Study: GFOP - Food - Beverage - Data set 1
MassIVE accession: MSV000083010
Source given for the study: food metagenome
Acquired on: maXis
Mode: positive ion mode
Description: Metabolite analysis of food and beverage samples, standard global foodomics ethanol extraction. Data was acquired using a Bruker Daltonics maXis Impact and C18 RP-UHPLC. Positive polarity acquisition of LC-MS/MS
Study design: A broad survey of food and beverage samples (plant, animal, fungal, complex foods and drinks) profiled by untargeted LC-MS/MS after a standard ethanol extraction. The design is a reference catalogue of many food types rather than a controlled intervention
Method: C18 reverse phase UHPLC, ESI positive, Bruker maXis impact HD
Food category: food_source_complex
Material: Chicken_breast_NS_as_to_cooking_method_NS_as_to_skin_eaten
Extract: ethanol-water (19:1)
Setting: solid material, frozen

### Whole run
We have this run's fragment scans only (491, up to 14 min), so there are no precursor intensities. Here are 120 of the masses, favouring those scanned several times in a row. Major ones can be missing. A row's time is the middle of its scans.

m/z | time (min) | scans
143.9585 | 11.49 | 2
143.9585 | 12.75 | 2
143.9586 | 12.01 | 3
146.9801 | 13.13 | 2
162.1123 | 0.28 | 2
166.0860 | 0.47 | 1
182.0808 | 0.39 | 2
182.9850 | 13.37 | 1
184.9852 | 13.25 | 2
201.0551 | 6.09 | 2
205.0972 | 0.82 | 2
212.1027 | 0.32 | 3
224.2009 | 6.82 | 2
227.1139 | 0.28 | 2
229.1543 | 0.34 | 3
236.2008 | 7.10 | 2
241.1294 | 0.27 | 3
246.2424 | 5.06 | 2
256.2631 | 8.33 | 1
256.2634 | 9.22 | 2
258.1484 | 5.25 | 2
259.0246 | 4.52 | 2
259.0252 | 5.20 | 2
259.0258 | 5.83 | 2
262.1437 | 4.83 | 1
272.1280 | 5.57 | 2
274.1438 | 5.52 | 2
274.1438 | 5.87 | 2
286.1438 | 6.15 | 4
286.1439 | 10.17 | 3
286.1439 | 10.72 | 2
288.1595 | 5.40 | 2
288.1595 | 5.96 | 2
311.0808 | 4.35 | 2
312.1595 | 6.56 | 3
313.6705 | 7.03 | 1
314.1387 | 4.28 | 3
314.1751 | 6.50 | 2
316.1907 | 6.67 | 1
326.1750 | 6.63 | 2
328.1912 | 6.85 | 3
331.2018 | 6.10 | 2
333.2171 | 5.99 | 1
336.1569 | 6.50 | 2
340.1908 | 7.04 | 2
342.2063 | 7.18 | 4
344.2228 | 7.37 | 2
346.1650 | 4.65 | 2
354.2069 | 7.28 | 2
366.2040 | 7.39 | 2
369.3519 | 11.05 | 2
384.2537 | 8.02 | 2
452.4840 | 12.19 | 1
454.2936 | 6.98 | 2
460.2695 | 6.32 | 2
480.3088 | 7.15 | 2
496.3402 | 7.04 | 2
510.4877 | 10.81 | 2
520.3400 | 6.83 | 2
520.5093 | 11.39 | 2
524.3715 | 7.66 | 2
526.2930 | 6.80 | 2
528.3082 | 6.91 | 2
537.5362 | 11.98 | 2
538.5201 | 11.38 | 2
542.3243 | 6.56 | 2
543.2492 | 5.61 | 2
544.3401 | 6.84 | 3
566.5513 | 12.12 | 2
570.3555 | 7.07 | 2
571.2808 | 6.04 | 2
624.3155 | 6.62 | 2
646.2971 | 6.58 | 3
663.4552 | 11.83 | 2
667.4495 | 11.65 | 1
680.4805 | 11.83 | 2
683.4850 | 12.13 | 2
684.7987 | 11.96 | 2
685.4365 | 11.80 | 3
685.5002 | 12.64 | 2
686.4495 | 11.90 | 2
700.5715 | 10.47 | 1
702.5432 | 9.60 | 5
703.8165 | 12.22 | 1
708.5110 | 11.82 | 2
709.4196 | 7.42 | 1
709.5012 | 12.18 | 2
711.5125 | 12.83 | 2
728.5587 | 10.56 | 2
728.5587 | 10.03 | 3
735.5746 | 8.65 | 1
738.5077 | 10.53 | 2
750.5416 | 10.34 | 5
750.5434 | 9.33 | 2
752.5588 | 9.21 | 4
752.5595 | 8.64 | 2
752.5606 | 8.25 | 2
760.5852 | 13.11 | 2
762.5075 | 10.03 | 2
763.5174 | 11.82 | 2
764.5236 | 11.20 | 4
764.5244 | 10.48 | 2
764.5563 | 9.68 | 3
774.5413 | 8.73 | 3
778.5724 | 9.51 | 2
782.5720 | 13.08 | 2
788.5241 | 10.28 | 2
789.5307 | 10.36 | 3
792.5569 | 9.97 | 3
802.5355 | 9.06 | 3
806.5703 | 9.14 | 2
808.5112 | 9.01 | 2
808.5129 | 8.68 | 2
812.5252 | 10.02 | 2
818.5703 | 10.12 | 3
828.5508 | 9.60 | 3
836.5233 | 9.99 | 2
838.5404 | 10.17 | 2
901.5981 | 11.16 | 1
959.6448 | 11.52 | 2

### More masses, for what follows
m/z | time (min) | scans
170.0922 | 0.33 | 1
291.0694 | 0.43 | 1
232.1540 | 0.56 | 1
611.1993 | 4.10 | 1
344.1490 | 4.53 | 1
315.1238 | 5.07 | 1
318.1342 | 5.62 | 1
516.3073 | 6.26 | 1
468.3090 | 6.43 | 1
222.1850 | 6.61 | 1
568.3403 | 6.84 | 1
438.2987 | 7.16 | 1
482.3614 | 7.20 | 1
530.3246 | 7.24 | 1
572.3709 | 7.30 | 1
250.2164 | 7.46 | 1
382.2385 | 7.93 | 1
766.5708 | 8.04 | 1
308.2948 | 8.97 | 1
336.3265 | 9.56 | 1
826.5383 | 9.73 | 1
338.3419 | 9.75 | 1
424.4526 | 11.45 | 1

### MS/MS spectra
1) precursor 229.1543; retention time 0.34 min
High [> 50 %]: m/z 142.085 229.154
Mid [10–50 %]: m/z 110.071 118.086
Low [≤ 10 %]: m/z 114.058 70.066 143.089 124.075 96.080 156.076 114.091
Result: Likely Tmap, CC(C(=O)N1CCCC1C(=O)[O-])[N+](C)(C)C (C11H21N2O3, [M]+).
Chance of each structure for C11H20N2O3 [M]+: Tmap, CC(C(=O)N1CCCC1C(=O)[O-])[N+](C)(C)C, p=0.77; none of these, p=0.23

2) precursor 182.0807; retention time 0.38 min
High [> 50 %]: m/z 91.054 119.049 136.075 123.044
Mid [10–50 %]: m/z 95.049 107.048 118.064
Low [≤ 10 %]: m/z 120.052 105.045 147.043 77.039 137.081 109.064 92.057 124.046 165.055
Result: [M+H]+ of Tyrosine (C9H11NO3); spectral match. c1(O)ccc(CC(N)C(=O)O)cc1

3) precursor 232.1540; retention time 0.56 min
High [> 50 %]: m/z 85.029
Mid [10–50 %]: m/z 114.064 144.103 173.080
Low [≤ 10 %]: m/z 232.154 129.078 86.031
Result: Assigned ions: 173.080 C8H13O4+, 85.029 C4H5O2+. Level 3: CAR 4:0 | C11H21NO4 | [M+H]+.

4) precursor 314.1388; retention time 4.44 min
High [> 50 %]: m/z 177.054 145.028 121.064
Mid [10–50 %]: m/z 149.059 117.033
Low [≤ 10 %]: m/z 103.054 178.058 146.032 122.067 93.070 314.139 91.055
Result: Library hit: feruloyltyramine; C18H19NO4; [M+H]+; COc1cc(C=CC(O)=NCCc2ccc(O)cc2)ccc1O.

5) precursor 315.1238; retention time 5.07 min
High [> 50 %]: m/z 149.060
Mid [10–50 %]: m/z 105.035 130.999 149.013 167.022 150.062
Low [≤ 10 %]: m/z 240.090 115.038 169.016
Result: Peaks explained: 149.060 C9H9O2+, 115.038 C5H7O3+. [M+H]+ of C18H18O5: Diethylene glycol dibenzoate, O=C(OCCOCCOC(=O)c1ccccc1)c1ccccc1, or an isomer much like it.

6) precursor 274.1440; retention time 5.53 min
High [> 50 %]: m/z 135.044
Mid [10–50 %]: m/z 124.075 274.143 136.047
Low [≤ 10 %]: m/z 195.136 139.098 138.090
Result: Likely Piperlonguminine, CC(C)CNC(=O)C=CC=Cc1ccc2c(c1)OCO2 or a close isomer (C16H19NO3, [M+H]+). Class: Benzodioxoles. This scan alone may not settle the call.
Chance of each structure for C16H19NO3 [M+H]+: Piperlonguminine, CC(C)CNC(=O)C=CC=Cc1ccc2c(c1)OCO2, p=0.47; 5-(1,3-benzodioxol-5-yl)-N-butan-2-ylpenta-2,4-dienamide, CCC(C)NC(=O)C=CC=Cc1ccc2c(c1)OCO2, p=0.04; none of these, p=0.49

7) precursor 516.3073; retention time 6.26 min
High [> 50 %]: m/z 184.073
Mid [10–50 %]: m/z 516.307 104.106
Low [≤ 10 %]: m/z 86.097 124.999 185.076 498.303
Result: LPC 18:4, C26H46NO7P, [M+H]+; lysophosphatidylcholine by its class-specific fragments. Double-bond position and branching are not determined.

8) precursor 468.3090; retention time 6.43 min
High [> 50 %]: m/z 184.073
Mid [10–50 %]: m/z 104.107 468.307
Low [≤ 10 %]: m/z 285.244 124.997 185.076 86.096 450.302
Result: Fragment formulas: 184.073 C5H15NO4P+, 104.107 C5H14NO+, 86.096 C5H12N+. [M+H]+ of LPC 14:0, C22H46NO7P (rule-based lipid annotation).

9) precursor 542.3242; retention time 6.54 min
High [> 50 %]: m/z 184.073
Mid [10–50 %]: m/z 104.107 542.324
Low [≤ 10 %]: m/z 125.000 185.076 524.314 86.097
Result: Lipid: LPC 20:5 (C28H48NO7P, [M+H]+).

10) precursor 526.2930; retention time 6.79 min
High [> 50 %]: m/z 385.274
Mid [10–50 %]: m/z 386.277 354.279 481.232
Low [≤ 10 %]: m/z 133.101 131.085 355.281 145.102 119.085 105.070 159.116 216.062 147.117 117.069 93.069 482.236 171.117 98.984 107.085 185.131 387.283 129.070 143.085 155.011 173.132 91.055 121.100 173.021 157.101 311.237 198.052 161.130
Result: Fragment formulas: 385.274 C25H37O3+, 354.279 C24H36NO+. [M+H]+ of LPE 22:6, C27H44NO7P (rule-based lipid annotation).

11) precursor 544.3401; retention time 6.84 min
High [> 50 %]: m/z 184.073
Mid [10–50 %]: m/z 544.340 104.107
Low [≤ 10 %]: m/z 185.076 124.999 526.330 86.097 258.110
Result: lysophosphatidylcholine; LPC 20:4; C28H50NO7P; [M+H]+.

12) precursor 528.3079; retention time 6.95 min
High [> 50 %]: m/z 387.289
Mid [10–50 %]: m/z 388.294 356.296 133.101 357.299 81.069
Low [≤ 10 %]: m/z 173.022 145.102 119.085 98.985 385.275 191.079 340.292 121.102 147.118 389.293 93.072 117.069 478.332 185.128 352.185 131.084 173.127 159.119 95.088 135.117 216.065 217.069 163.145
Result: Lipid: LPE 22:5 (C27H46NO7P, [M+H]+).

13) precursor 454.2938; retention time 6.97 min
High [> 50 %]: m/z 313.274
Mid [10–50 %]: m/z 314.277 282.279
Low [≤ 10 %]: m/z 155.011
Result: Level 3: LPE 16:0 | C21H44NO7P | [M+H]+.

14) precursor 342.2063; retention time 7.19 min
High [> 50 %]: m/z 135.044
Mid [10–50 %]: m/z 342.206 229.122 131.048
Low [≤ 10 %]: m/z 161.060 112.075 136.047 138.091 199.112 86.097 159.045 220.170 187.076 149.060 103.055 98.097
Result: [M+H]+, C21H27NO3, O=C(C=CCCCCC=Cc1ccc2c(c1)OCO2)N1CCCCC1, Pipernonaline [level 2]

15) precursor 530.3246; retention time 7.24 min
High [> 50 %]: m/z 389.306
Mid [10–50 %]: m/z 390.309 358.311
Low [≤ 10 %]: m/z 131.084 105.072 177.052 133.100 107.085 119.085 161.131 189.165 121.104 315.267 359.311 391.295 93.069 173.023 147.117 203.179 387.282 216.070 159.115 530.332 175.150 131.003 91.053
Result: [M+H]+ of LPE 22:4, C27H48NO7P (rule-based lipid annotation).

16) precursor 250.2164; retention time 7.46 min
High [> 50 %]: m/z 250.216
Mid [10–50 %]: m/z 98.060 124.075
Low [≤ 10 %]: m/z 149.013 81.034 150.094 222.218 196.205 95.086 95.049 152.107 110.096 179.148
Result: Fragment formulas: 124.075 C7H10NO+, 98.060 C5H8NO+. Probably FA 12:2 amide of pyrrolidine, C16H27NO, as [M+H]+.

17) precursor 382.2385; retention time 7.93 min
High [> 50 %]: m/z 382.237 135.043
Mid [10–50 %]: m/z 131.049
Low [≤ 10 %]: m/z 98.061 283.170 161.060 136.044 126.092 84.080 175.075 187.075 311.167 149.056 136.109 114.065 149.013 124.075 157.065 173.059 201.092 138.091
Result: Tentatively O=C(C=CC=CCCCCCCC=Cc1ccc2c(c1)OCO2)N1CCCC1 or a related isomer (C24H31NO3, [M+H]+).

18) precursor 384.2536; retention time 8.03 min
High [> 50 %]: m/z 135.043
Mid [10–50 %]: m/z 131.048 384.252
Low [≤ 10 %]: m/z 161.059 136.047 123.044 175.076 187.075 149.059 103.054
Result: Putatively guineensine (C24H33NO3, [M+H]+): CC(C)CNC(=O)C=CC=CCCCCCCC=Cc1ccc2c(c1)OCO2 The spectrum does not place double bonds or branches.

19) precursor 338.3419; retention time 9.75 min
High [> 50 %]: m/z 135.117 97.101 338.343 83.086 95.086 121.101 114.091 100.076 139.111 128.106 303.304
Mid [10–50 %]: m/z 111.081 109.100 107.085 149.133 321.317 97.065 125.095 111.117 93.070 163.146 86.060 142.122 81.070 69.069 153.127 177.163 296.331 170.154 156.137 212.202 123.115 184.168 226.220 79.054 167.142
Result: Assigned ions: 135.117 C10H15+, 97.101 C7H13+. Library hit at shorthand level: FA 22:1 amide | C22H43NO | [M+H]+.

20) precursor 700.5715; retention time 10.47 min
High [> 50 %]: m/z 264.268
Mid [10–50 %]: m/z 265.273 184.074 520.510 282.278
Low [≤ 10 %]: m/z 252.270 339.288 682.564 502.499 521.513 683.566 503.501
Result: hexosylceramide; HexCer 18:1;O2/16:0; C40H77NO8; [M+H]+.

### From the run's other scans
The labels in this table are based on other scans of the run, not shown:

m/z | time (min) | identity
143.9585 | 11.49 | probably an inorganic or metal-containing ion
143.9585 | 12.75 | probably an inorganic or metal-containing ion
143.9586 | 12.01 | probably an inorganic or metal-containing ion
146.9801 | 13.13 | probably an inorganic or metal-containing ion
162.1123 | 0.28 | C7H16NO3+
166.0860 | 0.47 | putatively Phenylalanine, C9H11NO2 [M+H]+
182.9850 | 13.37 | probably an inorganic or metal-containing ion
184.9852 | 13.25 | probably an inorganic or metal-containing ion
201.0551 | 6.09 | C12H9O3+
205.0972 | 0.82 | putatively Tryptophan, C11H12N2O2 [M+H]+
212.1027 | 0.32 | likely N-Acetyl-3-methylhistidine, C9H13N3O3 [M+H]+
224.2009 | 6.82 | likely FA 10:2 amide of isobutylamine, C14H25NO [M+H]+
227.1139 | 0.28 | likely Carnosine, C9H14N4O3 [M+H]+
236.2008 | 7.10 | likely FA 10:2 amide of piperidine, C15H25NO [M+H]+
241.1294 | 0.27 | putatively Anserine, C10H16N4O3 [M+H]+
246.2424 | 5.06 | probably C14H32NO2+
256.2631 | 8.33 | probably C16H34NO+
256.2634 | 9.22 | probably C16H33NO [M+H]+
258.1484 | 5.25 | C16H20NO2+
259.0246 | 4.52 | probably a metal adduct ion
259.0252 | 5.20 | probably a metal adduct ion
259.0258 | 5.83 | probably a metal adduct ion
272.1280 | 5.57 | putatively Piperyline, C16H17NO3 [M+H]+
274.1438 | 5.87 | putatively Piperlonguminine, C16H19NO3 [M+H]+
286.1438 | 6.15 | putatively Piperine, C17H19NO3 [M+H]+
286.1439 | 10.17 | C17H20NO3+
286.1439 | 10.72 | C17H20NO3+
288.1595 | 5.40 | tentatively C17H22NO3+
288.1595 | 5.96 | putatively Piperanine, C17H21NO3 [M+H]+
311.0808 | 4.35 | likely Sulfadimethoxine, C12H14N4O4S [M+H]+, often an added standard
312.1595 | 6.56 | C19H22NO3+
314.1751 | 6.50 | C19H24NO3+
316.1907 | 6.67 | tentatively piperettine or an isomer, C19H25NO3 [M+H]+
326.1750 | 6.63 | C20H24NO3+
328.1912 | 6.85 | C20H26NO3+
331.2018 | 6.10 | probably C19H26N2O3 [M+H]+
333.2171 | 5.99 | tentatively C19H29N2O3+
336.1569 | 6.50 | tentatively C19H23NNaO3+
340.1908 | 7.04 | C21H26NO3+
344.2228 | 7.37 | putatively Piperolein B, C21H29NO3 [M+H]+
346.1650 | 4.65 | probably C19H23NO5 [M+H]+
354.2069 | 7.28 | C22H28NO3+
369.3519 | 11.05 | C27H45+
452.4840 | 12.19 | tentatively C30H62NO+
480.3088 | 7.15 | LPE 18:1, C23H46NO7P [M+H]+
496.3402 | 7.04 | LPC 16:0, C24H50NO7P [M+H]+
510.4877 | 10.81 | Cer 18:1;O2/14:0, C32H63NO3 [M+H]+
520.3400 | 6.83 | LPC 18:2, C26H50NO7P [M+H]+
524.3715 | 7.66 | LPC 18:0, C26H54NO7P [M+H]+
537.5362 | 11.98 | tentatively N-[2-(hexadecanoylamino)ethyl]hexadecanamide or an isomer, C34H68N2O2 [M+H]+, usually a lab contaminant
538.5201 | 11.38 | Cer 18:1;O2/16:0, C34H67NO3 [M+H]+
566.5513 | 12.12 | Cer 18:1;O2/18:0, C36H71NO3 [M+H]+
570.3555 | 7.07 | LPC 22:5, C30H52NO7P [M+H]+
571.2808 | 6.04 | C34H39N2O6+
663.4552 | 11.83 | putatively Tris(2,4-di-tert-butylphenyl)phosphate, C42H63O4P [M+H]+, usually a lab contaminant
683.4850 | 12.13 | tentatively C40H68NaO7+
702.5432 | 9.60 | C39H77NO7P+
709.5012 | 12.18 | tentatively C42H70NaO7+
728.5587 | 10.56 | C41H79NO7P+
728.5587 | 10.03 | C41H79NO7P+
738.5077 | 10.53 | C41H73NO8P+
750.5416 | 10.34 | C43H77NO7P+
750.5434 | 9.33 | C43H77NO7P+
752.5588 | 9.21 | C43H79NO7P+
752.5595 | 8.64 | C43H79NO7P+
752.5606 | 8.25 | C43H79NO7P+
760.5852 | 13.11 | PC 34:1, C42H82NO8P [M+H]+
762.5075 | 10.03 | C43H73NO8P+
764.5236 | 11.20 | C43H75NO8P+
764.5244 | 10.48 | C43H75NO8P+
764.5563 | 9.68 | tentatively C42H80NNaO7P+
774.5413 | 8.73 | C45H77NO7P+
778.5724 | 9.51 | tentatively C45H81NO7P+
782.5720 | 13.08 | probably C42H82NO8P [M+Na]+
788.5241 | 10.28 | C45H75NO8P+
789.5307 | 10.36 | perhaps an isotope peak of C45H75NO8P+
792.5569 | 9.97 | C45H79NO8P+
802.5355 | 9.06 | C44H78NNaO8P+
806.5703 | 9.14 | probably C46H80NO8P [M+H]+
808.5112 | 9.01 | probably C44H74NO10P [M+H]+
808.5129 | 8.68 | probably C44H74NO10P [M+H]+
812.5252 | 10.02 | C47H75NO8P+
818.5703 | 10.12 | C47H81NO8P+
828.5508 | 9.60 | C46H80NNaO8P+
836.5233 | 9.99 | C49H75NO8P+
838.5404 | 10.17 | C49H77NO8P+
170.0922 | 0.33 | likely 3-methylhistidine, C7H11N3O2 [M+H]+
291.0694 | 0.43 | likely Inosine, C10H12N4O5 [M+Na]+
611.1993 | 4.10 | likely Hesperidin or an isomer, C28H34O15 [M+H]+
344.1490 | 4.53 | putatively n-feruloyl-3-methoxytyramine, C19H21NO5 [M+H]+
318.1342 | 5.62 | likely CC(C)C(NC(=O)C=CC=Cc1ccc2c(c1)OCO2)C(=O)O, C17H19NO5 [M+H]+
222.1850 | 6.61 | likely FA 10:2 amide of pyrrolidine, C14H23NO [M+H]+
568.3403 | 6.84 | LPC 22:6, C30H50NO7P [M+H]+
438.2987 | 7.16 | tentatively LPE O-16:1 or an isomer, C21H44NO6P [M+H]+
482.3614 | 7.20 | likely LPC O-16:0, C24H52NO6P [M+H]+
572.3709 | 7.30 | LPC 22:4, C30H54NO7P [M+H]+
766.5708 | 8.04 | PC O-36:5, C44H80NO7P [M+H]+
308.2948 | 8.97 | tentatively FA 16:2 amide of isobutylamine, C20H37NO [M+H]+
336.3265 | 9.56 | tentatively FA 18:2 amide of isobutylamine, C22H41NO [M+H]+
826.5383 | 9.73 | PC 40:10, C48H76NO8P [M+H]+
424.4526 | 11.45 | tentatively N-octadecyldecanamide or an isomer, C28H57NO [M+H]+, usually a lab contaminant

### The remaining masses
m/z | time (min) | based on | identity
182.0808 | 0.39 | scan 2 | putatively Tyrosine, C9H11NO3 [M+H]+
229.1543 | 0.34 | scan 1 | likely Tmap, C11H21N2O3 [M]+
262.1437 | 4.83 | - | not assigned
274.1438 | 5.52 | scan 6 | likely Piperlonguminine or an isomer, C16H19NO3 [M+H]+
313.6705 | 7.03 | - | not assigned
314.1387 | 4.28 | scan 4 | putatively feruloyltyramine, C18H19NO4 [M+H]+
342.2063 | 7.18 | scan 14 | putatively Pipernonaline, C21H27NO3 [M+H]+
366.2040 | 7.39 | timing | probably [M+Na]+ of the molecule that gives 344.2228 (putatively Piperolein B)
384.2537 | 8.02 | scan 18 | putatively guineensine or an isomer, C24H33NO3 [M+H]+
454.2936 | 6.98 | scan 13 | LPE 16:0, C21H44NO7P [M+H]+
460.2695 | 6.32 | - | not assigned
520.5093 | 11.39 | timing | probably [M+H-H2O]+ of the molecule that gives 538.5201 (Cer 18:1;O2/16:0)
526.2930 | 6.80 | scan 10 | LPE 22:6, C27H44NO7P [M+H]+
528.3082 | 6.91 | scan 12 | LPE 22:5, C27H46NO7P [M+H]+
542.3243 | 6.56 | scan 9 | LPC 20:5, C28H48NO7P [M+H]+
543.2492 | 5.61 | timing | probably [2M+H]+ of the molecule that gives 272.1280 (putatively Piperyline)
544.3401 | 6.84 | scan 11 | LPC 20:4, C28H50NO7P [M+H]+
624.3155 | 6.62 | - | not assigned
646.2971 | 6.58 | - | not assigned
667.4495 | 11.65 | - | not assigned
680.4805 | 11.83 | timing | probably [M+NH4]+ of the molecule that gives 663.4552 (putatively Tris(2,4-di-tert-butylphenyl)phosphate), usually a lab contaminant
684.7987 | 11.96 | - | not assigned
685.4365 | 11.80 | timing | probably [M+Na]+ of the molecule that gives 663.4552 (putatively Tris(2,4-di-tert-butylphenyl)phosphate), usually a lab contaminant
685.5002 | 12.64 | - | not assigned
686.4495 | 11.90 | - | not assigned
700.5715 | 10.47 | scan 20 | HexCer 18:1;O2/16:0, C40H77NO8 [M+H]+
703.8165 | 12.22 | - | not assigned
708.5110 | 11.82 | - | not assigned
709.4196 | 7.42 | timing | probably [2M+Na]+ of the molecule that gives 344.2228 (putatively Piperolein B)
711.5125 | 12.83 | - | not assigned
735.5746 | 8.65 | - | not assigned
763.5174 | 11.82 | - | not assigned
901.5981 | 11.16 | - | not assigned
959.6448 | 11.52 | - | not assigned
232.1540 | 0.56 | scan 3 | CAR 4:0, C11H21NO4 [M+H]+
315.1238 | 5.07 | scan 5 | likely Diethylene glycol dibenzoate or an isomer, C18H18O5 [M+H]+, usually a lab contaminant
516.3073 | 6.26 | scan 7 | LPC 18:4, C26H46NO7P [M+H]+
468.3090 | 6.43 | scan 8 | LPC 14:0, C22H46NO7P [M+H]+
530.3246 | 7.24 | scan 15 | LPE 22:4, C27H48NO7P [M+H]+
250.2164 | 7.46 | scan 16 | likely FA 12:2 amide of pyrrolidine, C16H27NO [M+H]+
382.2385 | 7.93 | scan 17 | tentatively O=C(C=CC=CCCCCCCC=Cc1ccc2c(c1)OCO2)N1CCCC1 or an isomer, C24H31NO3 [M+H]+
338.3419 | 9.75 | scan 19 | putatively FA 22:1 amide, C22H43NO [M+H]+, usually a lab contaminant

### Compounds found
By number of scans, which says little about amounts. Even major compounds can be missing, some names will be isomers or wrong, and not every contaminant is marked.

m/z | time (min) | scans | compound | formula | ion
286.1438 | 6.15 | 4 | putatively Piperine | C17H19NO3 | [M+H]+
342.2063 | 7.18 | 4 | putatively Pipernonaline | C21H27NO3 | [M+H]+
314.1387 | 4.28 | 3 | putatively feruloyltyramine | C18H19NO4 | [M+H]+
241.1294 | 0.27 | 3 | putatively Anserine | C10H16N4O3 | [M+H]+
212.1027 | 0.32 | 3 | likely N-Acetyl-3-methylhistidine | C9H13N3O3 | [M+H]+
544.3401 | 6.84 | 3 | LPC 20:4 | C28H50NO7P | [M+H]+
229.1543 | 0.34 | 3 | likely Tmap | C11H21N2O3 | [M]+
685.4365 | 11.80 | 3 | putatively Tris(2,4-di-tert-butylphenyl)phosphate, usually a lab contaminant | C42H63O4P | probably [M+Na]+
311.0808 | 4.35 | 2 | likely Sulfadimethoxine, often an added standard | C12H14N4O4S | [M+H]+
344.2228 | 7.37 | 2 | putatively Piperolein B | C21H29NO3 | [M+H]+
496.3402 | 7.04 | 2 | LPC 16:0 | C24H50NO7P | [M+H]+
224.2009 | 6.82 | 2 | likely FA 10:2 amide of isobutylamine | C14H25NO | [M+H]+
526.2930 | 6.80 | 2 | LPE 22:6 | C27H44NO7P | [M+H]+
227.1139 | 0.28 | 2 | likely Carnosine | C9H14N4O3 | [M+H]+
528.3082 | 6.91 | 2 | LPE 22:5 | C27H46NO7P | [M+H]+
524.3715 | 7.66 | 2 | LPC 18:0 | C26H54NO7P | [M+H]+
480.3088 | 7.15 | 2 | LPE 18:1 | C23H46NO7P | [M+H]+
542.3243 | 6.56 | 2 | LPC 20:5 | C28H48NO7P | [M+H]+
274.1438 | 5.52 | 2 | likely Piperlonguminine or an isomer | C16H19NO3 | [M+H]+
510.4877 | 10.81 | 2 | Cer 18:1;O2/14:0 | C32H63NO3 | [M+H]+
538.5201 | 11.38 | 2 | Cer 18:1;O2/16:0 | C34H67NO3 | [M+H]+
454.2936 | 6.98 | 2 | LPE 16:0 | C21H44NO7P | [M+H]+
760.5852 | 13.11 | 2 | PC 34:1 | C42H82NO8P | [M+H]+
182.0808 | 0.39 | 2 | putatively Tyrosine | C9H11NO3 | [M+H]+
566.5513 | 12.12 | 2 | Cer 18:1;O2/18:0 | C36H71NO3 | [M+H]+
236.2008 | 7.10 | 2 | likely FA 10:2 amide of piperidine | C15H25NO | [M+H]+
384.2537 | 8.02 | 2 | putatively guineensine or an isomer | C24H33NO3 | [M+H]+
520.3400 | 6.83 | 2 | LPC 18:2 | C26H50NO7P | [M+H]+
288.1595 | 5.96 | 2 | putatively Piperanine | C17H21NO3 | [M+H]+
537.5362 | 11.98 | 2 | tentatively N-[2-(hexadecanoylamino)ethyl]hexadecanamide or an isomer, usually a lab contaminant | C34H68N2O2 | [M+H]+
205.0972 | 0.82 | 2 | putatively Tryptophan | C11H12N2O2 | [M+H]+
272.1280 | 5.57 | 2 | putatively Piperyline | C16H17NO3 | [M+H]+
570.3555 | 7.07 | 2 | LPC 22:5 | C30H52NO7P | [M+H]+
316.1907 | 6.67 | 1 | tentatively piperettine or an isomer | C19H25NO3 | [M+H]+
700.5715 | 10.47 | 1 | HexCer 18:1;O2/16:0 | C40H77NO8 | [M+H]+
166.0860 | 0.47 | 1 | putatively Phenylalanine | C9H11NO2 | [M+H]+
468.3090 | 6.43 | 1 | LPC 14:0 | C22H46NO7P | [M+H]+
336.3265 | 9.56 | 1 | tentatively FA 18:2 amide of isobutylamine | C22H41NO | [M+H]+
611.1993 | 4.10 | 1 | likely Hesperidin or an isomer | C28H34O15 | [M+H]+
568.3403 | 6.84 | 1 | LPC 22:6 | C30H50NO7P | [M+H]+
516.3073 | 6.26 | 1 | LPC 18:4 | C26H46NO7P | [M+H]+
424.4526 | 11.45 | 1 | tentatively N-octadecyldecanamide or an isomer, usually a lab contaminant | C28H57NO | [M+H]+
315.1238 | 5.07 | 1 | likely Diethylene glycol dibenzoate or an isomer, usually a lab contaminant | C18H18O5 | [M+H]+
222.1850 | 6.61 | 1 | likely FA 10:2 amide of pyrrolidine | C14H23NO | [M+H]+
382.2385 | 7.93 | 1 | tentatively O=C(C=CC=CCCCCCCC=Cc1ccc2c(c1)OCO2)N1CCCC1 or an isomer | C24H31NO3 | [M+H]+
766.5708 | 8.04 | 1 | PC O-36:5 | C44H80NO7P | [M+H]+
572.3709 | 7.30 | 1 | LPC 22:4 | C30H54NO7P | [M+H]+
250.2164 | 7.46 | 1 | likely FA 12:2 amide of pyrrolidine | C16H27NO | [M+H]+
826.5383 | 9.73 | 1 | PC 40:10 | C48H76NO8P | [M+H]+
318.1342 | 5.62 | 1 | likely CC(C)C(NC(=O)C=CC=Cc1ccc2c(c1)OCO2)C(=O)O | C17H19NO5 | [M+H]+
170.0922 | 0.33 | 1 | likely 3-methylhistidine | C7H11N3O2 | [M+H]+
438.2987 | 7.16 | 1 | tentatively LPE O-16:1 or an isomer | C21H44NO6P | [M+H]+
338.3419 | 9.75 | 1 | putatively FA 22:1 amide, usually a lab contaminant | C22H43NO | [M+H]+
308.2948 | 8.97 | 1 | tentatively FA 16:2 amide of isobutylamine | C20H37NO | [M+H]+
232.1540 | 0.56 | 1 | CAR 4:0 | C11H21NO4 | [M+H]+
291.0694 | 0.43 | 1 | likely Inosine | C10H12N4O5 | [M+Na]+
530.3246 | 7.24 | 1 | LPE 22:4 | C27H48NO7P | [M+H]+
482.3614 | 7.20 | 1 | likely LPC O-16:0 | C24H52NO6P | [M+H]+
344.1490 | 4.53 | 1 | putatively n-feruloyl-3-methoxytyramine | C19H21NO5 | [M+H]+